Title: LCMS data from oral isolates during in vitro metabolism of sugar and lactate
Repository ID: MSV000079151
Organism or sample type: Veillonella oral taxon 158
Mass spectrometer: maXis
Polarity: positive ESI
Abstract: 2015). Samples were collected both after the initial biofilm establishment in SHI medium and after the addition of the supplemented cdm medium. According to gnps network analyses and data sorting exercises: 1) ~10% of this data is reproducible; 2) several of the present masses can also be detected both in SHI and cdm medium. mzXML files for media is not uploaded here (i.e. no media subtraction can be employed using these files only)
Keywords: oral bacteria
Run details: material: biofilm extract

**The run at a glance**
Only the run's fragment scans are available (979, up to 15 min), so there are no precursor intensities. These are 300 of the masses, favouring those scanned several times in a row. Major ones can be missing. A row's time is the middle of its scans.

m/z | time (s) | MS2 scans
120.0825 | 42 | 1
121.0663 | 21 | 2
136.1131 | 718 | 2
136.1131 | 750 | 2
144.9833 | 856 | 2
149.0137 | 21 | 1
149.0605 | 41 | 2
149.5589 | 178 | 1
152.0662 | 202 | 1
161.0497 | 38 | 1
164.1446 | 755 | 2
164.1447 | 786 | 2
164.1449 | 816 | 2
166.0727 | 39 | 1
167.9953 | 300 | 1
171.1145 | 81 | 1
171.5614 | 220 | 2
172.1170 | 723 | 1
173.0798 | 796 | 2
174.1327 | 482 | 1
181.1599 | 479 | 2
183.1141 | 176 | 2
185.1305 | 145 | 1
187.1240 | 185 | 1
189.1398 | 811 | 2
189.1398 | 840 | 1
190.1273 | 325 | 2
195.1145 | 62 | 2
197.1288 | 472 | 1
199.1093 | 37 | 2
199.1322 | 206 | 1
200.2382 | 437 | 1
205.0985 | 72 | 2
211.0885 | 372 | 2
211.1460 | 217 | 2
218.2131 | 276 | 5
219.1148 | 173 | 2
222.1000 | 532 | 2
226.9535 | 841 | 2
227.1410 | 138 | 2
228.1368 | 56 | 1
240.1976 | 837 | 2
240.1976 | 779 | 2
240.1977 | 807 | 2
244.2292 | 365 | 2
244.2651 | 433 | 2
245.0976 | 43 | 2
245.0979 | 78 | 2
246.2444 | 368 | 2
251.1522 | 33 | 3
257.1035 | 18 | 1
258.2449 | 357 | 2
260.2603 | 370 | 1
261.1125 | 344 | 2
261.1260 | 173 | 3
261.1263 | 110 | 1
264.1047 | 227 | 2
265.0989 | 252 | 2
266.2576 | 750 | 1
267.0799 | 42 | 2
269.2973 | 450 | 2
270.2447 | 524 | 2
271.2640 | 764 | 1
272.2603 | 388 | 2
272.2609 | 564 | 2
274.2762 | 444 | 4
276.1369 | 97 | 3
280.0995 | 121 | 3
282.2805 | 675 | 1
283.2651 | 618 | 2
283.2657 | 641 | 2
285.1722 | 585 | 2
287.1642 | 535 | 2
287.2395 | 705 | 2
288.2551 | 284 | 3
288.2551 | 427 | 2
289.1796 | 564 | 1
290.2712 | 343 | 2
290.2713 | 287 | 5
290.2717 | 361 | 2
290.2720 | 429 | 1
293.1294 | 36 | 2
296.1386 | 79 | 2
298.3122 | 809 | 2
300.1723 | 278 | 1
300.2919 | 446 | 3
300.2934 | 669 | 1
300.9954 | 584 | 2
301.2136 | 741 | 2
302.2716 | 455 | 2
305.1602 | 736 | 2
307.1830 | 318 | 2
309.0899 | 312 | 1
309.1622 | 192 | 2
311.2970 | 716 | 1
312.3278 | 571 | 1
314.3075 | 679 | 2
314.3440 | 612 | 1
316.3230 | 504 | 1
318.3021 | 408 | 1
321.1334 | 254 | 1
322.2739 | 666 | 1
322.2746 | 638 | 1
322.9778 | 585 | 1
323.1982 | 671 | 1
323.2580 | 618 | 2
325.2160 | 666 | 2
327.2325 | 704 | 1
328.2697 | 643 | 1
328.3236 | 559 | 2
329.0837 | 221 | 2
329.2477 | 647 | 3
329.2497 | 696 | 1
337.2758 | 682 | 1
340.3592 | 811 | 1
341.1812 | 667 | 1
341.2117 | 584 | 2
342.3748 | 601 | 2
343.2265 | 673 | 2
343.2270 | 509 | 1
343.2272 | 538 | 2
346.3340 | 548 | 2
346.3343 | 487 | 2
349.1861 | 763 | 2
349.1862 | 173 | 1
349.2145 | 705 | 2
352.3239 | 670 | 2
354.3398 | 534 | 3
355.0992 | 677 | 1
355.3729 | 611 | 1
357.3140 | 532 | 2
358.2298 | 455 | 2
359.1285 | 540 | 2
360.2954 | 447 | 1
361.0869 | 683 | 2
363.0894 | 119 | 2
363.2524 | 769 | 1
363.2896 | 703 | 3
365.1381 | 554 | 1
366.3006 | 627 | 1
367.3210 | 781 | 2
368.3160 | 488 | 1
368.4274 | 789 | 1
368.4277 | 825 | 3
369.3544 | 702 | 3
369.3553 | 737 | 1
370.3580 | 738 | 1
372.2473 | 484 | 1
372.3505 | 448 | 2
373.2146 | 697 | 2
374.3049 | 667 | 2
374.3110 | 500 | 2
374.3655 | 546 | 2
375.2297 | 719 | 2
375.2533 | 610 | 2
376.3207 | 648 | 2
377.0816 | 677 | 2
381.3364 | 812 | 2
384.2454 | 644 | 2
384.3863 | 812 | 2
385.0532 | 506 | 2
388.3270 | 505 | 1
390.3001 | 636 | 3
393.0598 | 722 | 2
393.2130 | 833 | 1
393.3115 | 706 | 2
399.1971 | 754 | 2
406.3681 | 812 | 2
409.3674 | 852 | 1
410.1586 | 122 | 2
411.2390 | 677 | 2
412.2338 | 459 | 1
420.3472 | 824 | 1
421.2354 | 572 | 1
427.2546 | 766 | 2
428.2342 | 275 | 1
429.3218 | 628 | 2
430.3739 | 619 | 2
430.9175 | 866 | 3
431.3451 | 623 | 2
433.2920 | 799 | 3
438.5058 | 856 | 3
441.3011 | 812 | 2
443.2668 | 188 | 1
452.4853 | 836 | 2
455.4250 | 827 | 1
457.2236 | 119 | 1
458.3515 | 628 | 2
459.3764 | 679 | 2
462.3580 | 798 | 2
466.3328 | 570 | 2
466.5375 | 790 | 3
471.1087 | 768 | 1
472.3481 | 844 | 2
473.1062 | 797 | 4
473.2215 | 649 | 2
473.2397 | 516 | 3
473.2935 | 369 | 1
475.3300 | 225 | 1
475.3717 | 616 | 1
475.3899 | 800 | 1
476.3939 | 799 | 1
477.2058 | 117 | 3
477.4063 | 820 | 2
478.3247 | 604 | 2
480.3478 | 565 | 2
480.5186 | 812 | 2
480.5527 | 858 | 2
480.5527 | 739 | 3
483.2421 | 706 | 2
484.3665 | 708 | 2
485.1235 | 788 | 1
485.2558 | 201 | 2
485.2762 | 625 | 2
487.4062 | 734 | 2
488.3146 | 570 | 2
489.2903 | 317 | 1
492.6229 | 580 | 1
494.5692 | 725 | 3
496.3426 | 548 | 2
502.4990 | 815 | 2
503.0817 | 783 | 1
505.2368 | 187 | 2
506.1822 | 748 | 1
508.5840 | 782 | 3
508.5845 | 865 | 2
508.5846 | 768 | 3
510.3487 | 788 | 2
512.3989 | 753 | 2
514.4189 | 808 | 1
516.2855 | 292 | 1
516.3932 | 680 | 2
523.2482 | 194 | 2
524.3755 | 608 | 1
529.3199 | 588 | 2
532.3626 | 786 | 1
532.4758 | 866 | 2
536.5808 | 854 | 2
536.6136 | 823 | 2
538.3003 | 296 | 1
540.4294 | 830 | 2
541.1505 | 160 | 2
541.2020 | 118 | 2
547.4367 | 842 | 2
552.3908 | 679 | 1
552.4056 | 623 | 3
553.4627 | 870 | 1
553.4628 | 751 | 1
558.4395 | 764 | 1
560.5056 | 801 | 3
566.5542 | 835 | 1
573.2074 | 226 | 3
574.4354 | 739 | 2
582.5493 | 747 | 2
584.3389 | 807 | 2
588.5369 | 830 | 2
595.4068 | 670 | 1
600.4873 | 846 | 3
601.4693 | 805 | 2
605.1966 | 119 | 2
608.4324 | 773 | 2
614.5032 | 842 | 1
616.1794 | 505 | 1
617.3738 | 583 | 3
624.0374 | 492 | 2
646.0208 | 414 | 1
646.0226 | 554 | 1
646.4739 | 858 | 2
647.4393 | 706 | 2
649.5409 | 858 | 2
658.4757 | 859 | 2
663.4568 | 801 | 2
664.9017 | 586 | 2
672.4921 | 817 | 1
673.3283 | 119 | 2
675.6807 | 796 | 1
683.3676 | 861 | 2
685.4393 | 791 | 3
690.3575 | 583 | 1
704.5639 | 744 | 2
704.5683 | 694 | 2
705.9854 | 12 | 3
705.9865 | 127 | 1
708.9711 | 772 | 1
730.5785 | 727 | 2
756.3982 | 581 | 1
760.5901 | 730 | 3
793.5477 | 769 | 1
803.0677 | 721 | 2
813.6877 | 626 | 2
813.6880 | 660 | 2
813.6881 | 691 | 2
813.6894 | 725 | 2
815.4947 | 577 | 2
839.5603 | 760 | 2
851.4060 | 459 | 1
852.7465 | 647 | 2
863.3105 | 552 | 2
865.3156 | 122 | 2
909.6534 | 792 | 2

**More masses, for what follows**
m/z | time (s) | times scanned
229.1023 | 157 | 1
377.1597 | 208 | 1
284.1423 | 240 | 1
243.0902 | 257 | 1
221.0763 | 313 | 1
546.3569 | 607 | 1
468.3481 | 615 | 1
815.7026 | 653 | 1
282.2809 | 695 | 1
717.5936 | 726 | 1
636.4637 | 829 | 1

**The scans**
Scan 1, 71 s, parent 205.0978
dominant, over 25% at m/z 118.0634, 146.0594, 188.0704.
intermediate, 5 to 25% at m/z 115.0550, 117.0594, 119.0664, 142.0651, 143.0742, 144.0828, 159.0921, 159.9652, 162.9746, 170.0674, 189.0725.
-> [M+H]+ of C11H12N2O2, probably Tryptophan, NC(Cc1c[nH]c2ccccc12)C(=O)O. (p = 0.88).
Structure candidates for C11H12N2O2 [M+H]+, most likely first:
Tryptophan, NC(Cc1c[nH]c2ccccc12)C(=O)O (88%)
none of these (12%)
Peak assignments:
115.0550 = C9H7+ (C2H6N2O2 lost)
118.0634 = C8H8N+ (piece *c1c[nH]c2ccccc12)
142.0651 = C10H8N+ (CH5NO2 lost)
146.0594 = C9H8NO+ (C2H5NO lost)
159.0921 = C10H11N2+ tryptophan immonium
188.0704 = C11H10NO2+ (NH3 lost)

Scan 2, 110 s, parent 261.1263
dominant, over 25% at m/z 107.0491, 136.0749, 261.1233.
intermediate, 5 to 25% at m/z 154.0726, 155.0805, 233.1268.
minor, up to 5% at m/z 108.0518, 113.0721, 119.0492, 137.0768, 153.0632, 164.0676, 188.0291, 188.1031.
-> [M+H]+ of C14H16N2O3; probably cyclo(tyrosyl-prolyl), O=C1NC(Cc2ccc(O)cc2)C(=O)N2CCCC12 or a near isomer. (p = 0.83). Class: Carboxylic acids and derivatives.
Peak assignments:
107.0491 = C7H7O+ (C7H10N2O2 lost)
113.0721 = C5H9N2O+ (C9H8O2 lost)
119.0492 = C8H7O+ (C6H10N2O2 lost)
136.0749 = C8H10NO+ (C6H7NO2 lost)
155.0805 = C7H11N2O2+ (C7H6O lost)
233.1268 = C13H17N2O2+ (CO lost)
261.1233 = precursor

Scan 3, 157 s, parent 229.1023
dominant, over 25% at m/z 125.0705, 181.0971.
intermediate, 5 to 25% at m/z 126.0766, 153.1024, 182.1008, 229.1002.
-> Tentatively cyclo(methionylpropyl), CSCCC1NC(=O)C2CCCN2C1=O or a related isomer (C10H16N2O2S, [M+H]+). (p = 0.57).
Peak assignments:
125.0705 = C6H9N2O+ (C4H8OS lost)
153.1024 = C8H13N2O+ (C2H4OS lost)
181.0971 = C9H13N2O2+ (CH4S lost)
229.1002 = precursor

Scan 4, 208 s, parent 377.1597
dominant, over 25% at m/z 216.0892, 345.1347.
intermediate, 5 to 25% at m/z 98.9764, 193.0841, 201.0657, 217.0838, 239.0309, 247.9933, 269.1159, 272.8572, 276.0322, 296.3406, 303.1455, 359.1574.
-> Tentatively COC(=O)NC(CCc1c(C)nc2n(C)c3nc[nH]c3c(=O)n12)C(=O)OC (C16H20N6O5, [M+H]+). A better scan would help confirm this. (p = 0.62).
Structure candidates for C16H20N6O5 [M+H]+, most likely first:
COC(=O)NC(CCc1c(C)nc2n(C)c3nc[nH]c3c(=O)n12)C(=O)OC (62%)
none of these (38%)
Peak assignments:
201.0657 = C11H9N2O2+ (C5H12N4O3 lost)
269.1159 = C13H13N6O+ (C3H8O4 lost)
303.1455 = C15H19N4O3+ (CH2N2O2 lost)

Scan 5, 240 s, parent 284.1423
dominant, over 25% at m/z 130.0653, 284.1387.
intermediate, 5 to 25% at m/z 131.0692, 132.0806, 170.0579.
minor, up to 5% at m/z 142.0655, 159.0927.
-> [M+H]+ of C16H17N3O2: cyclo(L-Trp-L-Pro), O=C1NC(Cc2c[nH]c3ccccc23)C(=O)N2CCCC12, or an isomer much like it. (p = 0.94). Class: Carboxylic acids and derivatives.
Peak assignments:
130.0653 = C9H8N+ (C7H10N2O2 lost)
132.0806 = C9H10N+ (C7H8N2O2 lost)
142.0655 = C10H8N+ (C6H10N2O2 lost)
159.0927 = C10H11N2+ (C6H7NO2 lost)
170.0579 = C11H8NO+ (C5H10N2O lost)
284.1387 = precursor

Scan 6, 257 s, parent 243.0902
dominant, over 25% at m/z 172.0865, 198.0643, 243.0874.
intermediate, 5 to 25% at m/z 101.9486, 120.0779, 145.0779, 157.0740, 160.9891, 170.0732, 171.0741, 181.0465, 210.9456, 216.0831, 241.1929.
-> Tentatively lumichrome, Cc1cc2nc3[nH]c(=O)[nH]c(=O)c3nc2cc1C (C12H10N4O2, [M+H]+).

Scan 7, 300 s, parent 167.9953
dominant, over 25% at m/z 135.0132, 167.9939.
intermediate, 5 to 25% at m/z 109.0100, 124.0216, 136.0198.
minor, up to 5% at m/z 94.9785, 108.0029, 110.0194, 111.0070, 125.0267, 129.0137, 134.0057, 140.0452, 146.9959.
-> C7H5NS2, [M+H]+: 2-Mercaptobenzothiazole or an isomer (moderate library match). S=c1[nH]c2ccccc2s1.
Peak assignments:
109.0100 = C6H5S+ (CHNS lost)
124.0216 = C6H6NS+ (CS lost)
136.0198 = C7H6NS+ (S lost)
167.9939 = precursor

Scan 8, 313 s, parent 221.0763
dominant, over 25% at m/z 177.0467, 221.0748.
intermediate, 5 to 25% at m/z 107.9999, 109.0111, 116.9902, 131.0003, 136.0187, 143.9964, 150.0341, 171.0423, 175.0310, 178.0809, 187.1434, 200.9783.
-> Tentatively 2-(4-Morpholinyl)benzothiazole, c1ccc2sc(N3CCOCC3)nc2c1 (C11H12N2OS, [M+H]+).

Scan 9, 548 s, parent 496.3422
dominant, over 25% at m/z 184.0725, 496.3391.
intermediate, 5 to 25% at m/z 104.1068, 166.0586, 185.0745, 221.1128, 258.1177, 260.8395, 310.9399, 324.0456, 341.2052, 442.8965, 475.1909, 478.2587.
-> Fragments are those of a lysophosphatidylcholine. Mass fits LPC 16:0, C24H50NO7P, as [M+H]+. The spectrum gives chain length, not branching or attachment site.
Peak assignments:
104.1068 = C5H14NO+
184.0725 = C5H15NO4P+
341.2052 = C15H34O6P+ (C9H17NO lost)
496.3391 = precursor

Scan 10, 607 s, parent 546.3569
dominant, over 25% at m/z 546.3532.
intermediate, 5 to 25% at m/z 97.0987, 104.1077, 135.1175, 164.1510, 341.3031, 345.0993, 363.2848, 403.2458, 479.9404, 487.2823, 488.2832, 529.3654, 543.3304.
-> Tentatively the lipid LPC 18:0 or its isomer PC O-18:0 (C26H54NO7P, [M+Na]+). (p = 0.57).
Peak assignments:
104.1077 = C5H14NO+
135.1175 = C10H15+
341.3031 = C21H41O3+
487.2823 = C23H45NaO7P+ (C3H9N lost)
546.3532 = precursor

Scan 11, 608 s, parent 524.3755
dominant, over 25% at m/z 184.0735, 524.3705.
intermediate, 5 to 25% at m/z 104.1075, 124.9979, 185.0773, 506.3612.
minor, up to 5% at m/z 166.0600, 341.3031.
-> Appears at about the same time as scan 10, and the two masses fit one molecule, C26H54NO7P, as [M+Na]+ there and [M+H]+ here. Lipid: LPC 18:0 (C26H54NO7P, [M+H]+).
Peak assignments:
104.1075 = C5H14NO+
124.9979 = C2H6O4P+
341.3031 = C21H41O3+ (C5H14NO4P lost)
506.3612 = C26H53NO6P+ (H2O lost)
524.3705 = precursor

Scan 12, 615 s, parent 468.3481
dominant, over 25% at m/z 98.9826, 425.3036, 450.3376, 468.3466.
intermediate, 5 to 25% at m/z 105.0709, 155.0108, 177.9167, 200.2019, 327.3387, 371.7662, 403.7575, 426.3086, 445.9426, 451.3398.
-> Tentatively the lipid LPE O-18:0 (C23H50NO6P, [M+H]+). A better scan would help confirm this. (p = 0.68).
Peak assignments:
98.9826 = H4O4P+
105.0709 = C8H9+
200.2019 = C12H26NO+
425.3036 = C21H46O6P+ (C2H5N lost)
450.3376 = C23H49NO5P+ (H2O lost)
468.3466 = precursor

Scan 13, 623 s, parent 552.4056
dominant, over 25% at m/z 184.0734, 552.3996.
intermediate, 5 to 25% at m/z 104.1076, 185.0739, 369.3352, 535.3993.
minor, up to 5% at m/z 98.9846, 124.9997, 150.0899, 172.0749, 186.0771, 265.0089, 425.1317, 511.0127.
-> Lipid: LPC 20:0 (C28H58NO7P, [M+H]+).
Peak assignments:
98.9846 = H4O4P+
104.1076 = C5H14NO+
124.9997 = C2H6O4P+
150.0899 = C9H12NO+
369.3352 = C23H45O3+ (C5H14NO4P lost)
552.3996 = precursor

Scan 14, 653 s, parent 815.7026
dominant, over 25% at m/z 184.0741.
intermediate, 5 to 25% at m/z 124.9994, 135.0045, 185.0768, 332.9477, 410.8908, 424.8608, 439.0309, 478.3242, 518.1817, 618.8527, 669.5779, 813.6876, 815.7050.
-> SM 42:1;O2, C47H95N2O6P, [M+H]+; sphingomyelin by its class-specific fragments.
Peak assignments:
478.3242 = C24H49NO6P+
815.7050 = precursor

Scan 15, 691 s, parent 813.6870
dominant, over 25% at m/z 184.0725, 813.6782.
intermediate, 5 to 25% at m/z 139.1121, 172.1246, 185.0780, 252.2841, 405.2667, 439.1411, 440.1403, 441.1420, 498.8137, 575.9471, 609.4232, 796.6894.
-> sphingomyelin; SM 42:2;O2; C47H93N2O6P; [M+H]+.
Peak assignments:
139.1121 = C9H15O+
184.0725 = C5H15NO4P+
813.6782 = precursor

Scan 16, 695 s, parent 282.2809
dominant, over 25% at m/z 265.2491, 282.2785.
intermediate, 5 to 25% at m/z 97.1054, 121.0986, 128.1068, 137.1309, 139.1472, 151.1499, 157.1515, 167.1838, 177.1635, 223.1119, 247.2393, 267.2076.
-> Tentatively the lipid FA 18:1 amide (C18H35NO, [M+H]+).

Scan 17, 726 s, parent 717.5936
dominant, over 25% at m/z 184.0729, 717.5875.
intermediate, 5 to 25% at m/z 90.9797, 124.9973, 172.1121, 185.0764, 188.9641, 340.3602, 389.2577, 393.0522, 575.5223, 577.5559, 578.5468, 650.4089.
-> Level 3: SM 35:1;O2 | C40H81N2O6P | [M+H]+.
Peak assignments:
124.9973 = C4HN2O3+
172.1121 = C12H14N+
184.0729 = C5H15NO4P+
340.3602 = C22H46NO+
717.5875 = precursor

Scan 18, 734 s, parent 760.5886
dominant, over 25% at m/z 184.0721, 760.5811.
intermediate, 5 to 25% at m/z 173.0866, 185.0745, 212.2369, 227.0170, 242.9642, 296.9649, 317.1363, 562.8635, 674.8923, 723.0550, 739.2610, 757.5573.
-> Fragments are those of a phosphatidylcholine. Mass fits PC 34:1, C42H82NO8P, as [M+H]+.
Peak assignments:
184.0721 = C5H15NO4P+
212.2369 = C14H30N+
760.5811 = precursor

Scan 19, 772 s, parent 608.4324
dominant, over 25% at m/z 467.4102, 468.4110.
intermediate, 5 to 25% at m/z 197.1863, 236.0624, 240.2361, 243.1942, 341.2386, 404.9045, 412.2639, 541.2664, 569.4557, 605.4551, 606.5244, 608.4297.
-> Fragments are those of a phosphatidylethanolamine. Mass fits PE 26:0, C31H62NO8P, as [M+H]+.
Peak assignments:
243.1942 = C14H27O3+
467.4102 = C29H55O4+ (C2H8NO4P lost)
608.4297 = precursor

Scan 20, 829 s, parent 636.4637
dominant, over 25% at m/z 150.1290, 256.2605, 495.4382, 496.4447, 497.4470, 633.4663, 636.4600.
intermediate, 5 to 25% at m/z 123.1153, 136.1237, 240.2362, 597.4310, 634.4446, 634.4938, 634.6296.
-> phosphatidylethanolamine; PE 28:0; C33H66NO8P; [M+H]+.
Peak assignments:
123.1153 = C9H15+
150.1290 = C10H16N+
256.2605 = C16H34NO+
495.4382 = C31H59O4+ (C2H8NO4P lost)
636.4600 = precursor

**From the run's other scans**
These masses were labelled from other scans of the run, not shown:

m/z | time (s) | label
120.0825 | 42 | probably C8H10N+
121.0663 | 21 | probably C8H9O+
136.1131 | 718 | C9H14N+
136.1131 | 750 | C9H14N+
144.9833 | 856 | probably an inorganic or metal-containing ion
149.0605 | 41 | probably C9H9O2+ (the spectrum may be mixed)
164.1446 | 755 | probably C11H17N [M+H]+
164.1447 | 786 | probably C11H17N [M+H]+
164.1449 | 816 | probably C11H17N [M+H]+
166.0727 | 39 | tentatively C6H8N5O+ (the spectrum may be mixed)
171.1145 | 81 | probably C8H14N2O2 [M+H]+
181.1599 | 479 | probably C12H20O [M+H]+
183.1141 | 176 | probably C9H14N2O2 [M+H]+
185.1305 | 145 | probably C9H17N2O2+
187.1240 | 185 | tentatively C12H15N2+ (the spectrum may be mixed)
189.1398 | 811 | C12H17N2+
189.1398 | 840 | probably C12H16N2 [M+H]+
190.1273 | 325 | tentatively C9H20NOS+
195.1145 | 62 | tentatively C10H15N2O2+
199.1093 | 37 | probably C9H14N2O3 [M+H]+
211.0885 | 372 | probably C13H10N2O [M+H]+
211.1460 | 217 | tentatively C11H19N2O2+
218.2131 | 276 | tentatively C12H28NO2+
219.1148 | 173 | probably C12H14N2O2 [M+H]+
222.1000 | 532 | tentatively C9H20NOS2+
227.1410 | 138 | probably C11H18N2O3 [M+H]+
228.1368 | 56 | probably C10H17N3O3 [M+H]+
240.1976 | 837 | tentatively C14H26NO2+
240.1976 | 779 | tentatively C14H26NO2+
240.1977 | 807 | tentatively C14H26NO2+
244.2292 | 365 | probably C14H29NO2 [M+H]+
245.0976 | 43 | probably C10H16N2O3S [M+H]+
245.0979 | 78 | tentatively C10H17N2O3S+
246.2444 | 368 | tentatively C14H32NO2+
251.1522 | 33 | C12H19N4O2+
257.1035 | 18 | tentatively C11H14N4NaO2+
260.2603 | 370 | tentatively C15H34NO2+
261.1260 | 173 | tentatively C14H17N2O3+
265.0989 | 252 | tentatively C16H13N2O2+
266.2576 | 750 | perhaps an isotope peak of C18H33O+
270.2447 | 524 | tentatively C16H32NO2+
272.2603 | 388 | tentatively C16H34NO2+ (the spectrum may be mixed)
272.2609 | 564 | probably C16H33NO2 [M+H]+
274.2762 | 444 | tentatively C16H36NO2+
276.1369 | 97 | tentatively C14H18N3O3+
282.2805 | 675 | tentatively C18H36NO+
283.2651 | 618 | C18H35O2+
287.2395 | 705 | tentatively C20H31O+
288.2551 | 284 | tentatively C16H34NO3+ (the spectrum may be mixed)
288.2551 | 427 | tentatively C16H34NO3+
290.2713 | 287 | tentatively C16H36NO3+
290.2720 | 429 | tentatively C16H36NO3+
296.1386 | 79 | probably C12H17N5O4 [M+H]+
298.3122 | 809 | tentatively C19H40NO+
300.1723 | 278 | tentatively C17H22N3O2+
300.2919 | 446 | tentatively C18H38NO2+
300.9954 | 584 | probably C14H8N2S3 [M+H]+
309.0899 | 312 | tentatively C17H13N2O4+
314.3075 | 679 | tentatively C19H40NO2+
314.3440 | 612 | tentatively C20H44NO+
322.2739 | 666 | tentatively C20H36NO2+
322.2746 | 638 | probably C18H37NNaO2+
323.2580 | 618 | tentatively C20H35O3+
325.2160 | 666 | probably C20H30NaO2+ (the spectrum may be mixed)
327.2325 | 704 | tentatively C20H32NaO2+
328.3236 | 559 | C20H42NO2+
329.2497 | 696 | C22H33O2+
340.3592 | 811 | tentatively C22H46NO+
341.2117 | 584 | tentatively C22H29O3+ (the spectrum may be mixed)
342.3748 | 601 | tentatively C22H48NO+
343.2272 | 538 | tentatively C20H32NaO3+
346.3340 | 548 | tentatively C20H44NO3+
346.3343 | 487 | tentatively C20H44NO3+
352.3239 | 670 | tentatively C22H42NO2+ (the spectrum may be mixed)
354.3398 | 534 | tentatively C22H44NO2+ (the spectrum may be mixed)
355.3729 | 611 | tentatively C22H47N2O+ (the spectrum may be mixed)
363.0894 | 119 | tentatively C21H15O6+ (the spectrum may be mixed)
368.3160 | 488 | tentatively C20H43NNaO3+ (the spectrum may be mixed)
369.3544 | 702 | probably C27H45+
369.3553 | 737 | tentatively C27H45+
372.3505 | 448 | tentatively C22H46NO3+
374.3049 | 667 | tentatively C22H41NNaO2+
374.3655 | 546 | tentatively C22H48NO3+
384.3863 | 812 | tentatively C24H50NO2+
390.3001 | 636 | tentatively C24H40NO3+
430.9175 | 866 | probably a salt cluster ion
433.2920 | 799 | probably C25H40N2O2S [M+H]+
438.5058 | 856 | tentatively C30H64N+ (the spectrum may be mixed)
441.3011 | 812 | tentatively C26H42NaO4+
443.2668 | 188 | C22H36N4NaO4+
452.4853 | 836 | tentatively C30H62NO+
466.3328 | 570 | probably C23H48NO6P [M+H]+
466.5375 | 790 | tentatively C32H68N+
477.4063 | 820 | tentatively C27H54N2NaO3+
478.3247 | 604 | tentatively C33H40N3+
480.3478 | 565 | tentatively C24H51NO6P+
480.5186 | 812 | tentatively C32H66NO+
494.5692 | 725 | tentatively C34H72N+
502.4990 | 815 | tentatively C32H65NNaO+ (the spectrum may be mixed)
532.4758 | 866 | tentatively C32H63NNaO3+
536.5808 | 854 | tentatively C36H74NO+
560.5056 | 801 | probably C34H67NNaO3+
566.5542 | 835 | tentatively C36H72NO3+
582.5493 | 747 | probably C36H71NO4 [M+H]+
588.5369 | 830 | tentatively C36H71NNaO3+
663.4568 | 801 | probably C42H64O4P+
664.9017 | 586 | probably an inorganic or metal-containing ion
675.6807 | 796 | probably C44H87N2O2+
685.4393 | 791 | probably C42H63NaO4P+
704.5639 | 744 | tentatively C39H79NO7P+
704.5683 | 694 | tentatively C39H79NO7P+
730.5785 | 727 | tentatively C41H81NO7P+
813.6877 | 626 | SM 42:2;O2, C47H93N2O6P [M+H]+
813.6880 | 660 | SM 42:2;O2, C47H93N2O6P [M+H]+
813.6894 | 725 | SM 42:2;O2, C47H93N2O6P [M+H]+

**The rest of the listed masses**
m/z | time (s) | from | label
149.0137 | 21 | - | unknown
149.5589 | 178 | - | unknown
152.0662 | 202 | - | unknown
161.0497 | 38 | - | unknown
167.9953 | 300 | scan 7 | tentatively 2-Mercaptobenzothiazole or an isomer, C7H5NS2 [M+H]+, usually a lab contaminant
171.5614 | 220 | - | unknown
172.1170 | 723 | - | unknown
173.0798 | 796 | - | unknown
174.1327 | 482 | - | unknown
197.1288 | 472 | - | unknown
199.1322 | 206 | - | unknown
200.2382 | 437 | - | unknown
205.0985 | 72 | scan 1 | likely Tryptophan, C11H12N2O2 [M+H]+
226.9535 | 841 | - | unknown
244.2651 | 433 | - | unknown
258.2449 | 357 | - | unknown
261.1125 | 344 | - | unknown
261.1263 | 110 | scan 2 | likely cyclo(tyrosyl-prolyl) or an isomer, C14H16N2O3 [M+H]+
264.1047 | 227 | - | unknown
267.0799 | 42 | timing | probably [M+Na]+ of the molecule that gives 245.0976 (C10H16N2O3S)
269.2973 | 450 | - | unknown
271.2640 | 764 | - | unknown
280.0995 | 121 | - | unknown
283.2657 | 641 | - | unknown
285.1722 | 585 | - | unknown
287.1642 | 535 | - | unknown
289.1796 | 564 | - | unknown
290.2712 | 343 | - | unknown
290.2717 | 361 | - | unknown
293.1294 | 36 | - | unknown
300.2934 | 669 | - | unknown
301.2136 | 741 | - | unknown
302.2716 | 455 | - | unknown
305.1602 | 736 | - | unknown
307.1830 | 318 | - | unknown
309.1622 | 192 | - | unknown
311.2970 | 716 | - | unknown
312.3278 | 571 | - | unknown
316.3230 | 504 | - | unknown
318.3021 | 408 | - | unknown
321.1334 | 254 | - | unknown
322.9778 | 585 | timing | probably [M+Na]+ of the molecule that gives 300.9954 (C14H8N2S3)
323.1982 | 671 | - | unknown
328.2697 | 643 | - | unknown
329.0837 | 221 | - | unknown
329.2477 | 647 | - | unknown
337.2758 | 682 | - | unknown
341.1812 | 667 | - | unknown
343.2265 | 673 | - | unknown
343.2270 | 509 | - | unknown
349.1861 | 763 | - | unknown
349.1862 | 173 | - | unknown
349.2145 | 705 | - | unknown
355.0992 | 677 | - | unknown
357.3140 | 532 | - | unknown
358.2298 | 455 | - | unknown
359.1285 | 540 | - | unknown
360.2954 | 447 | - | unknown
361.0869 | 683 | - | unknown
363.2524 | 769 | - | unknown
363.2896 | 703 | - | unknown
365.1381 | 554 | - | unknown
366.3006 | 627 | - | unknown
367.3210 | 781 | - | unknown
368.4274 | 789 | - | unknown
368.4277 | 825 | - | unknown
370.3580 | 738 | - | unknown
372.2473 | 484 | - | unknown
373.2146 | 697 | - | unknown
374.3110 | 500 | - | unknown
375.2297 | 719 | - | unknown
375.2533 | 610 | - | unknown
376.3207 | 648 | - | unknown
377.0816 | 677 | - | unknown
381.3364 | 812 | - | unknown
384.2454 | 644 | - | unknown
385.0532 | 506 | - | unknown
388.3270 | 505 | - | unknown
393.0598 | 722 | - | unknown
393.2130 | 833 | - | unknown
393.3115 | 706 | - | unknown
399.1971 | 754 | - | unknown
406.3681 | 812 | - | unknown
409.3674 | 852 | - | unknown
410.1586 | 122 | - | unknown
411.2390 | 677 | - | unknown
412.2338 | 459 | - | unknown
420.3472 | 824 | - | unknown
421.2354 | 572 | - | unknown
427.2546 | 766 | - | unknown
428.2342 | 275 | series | likely a PEG-type polymer or detergent, one of a series with steps of C2H4O
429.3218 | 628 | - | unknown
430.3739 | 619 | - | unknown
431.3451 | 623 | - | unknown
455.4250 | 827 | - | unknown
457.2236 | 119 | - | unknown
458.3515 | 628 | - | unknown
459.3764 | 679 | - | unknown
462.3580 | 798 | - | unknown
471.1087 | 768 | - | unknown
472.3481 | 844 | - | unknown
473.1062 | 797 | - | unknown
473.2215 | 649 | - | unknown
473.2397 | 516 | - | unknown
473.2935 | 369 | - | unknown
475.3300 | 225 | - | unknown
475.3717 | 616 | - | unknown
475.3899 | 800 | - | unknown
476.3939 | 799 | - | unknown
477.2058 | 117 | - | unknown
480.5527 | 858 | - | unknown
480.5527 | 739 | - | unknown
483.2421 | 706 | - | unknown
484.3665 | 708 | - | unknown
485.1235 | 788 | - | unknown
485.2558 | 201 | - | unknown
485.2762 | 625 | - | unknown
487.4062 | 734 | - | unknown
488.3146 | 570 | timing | probably [M+Na]+ of the molecule that gives 466.3328 (C23H48NO6P)
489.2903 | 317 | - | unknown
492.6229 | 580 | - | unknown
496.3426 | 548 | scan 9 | LPC 16:0, C24H50NO7P [M+H]+
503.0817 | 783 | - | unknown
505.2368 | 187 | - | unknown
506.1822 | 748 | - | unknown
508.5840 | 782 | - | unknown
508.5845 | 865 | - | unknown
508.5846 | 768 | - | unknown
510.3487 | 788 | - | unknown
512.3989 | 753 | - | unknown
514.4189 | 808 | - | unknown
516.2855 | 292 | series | likely a PEG-type polymer or detergent, one of a series with steps of C2H4O
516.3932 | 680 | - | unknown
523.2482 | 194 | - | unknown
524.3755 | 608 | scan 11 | LPC 18:0, C26H54NO7P [M+H]+
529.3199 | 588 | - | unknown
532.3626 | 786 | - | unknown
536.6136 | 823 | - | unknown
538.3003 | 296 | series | likely a PEG-type polymer or detergent, one of a series with steps of C2H4O
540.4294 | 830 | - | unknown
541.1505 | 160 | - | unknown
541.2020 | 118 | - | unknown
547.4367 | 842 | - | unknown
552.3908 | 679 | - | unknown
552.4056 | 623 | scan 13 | LPC 20:0, C28H58NO7P [M+H]+
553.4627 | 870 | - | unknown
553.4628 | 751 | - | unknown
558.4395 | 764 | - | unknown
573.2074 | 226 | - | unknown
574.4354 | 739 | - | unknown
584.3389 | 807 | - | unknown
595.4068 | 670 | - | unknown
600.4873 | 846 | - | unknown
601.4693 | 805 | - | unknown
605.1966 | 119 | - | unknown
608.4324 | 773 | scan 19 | PE 26:0, C31H62NO8P [M+H]+
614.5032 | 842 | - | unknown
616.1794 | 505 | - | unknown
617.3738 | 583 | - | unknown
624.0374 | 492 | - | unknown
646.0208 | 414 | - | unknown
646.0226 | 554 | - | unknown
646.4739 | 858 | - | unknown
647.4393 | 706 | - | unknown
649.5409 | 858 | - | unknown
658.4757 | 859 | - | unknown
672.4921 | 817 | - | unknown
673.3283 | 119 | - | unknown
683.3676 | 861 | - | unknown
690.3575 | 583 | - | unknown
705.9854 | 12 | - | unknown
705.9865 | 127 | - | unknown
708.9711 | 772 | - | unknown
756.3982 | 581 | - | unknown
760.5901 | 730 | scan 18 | PC 34:1, C42H82NO8P [M+H]+
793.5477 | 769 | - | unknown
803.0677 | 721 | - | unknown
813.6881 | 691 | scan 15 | SM 42:2;O2, C47H93N2O6P [M+H]+
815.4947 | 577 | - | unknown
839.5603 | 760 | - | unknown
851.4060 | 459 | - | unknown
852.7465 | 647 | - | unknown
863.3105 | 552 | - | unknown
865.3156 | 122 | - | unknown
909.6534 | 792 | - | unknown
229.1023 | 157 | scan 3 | tentatively cyclo(methionylpropyl) or an isomer, C10H16N2O2S [M+H]+
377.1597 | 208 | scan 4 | tentatively COC(=O)NC(CCc1c(C)nc2n(C)c3nc[nH]c3c(=O)n12)C(=O)OC, C16H20N6O5 [M+H]+
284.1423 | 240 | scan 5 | cyclo(L-Trp-L-Pro) or an isomer, C16H17N3O2 [M+H]+
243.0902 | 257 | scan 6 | tentatively lumichrome, C12H10N4O2 [M+H]+
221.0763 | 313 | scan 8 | tentatively 2-(4-Morpholinyl)benzothiazole, C11H12N2OS [M+H]+, usually a lab contaminant
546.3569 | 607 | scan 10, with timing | probably [M+Na]+ of the molecule that gives 524.3755 (LPC 18:0)
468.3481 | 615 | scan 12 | tentatively LPE O-18:0, C23H50NO6P [M+H]+
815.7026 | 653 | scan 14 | SM 42:1;O2, C47H95N2O6P [M+H]+
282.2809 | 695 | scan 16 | tentatively FA 18:1 amide, C18H35NO [M+H]+, usually a lab contaminant
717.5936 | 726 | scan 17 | SM 35:1;O2, C40H81N2O6P [M+H]+
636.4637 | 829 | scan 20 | PE 28:0, C33H66NO8P [M+H]+

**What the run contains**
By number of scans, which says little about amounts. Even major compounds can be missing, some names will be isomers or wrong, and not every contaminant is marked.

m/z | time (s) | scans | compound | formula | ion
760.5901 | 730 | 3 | PC 34:1 | C42H82NO8P | [M+H]+
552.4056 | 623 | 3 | LPC 20:0 | C28H58NO7P | [M+H]+
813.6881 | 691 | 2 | SM 42:2;O2 | C47H93N2O6P | [M+H]+
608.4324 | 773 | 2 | PE 26:0 | C31H62NO8P | [M+H]+
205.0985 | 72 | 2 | likely Tryptophan | C11H12N2O2 | [M+H]+
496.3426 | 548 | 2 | LPC 16:0 | C24H50NO7P | [M+H]+
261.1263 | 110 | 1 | likely cyclo(tyrosyl-prolyl) or an isomer | C14H16N2O3 | [M+H]+
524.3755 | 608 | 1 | LPC 18:0 | C26H54NO7P | [M+H]+
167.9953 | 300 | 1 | tentatively 2-Mercaptobenzothiazole or an isomer, usually a lab contaminant | C7H5NS2 | [M+H]+
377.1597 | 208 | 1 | tentatively COC(=O)NC(CCc1c(C)nc2n(C)c3nc[nH]c3c(=O)n12)C(=O)OC | C16H20N6O5 | [M+H]+
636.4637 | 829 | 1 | PE 28:0 | C33H66NO8P | [M+H]+
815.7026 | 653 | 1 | SM 42:1;O2 | C47H95N2O6P | [M+H]+
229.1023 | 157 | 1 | tentatively cyclo(methionylpropyl) or an isomer | C10H16N2O2S | [M+H]+
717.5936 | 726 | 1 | SM 35:1;O2 | C40H81N2O6P | [M+H]+
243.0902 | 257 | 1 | tentatively lumichrome | C12H10N4O2 | [M+H]+
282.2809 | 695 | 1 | tentatively FA 18:1 amide, usually a lab contaminant | C18H35NO | [M+H]+
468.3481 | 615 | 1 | tentatively LPE O-18:0 | C23H50NO6P | [M+H]+
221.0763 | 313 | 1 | tentatively 2-(4-Morpholinyl)benzothiazole, usually a lab contaminant | C11H12N2OS | [M+H]+
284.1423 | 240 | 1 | cyclo(L-Trp-L-Pro) or an isomer | C16H17N3O2 | [M+H]+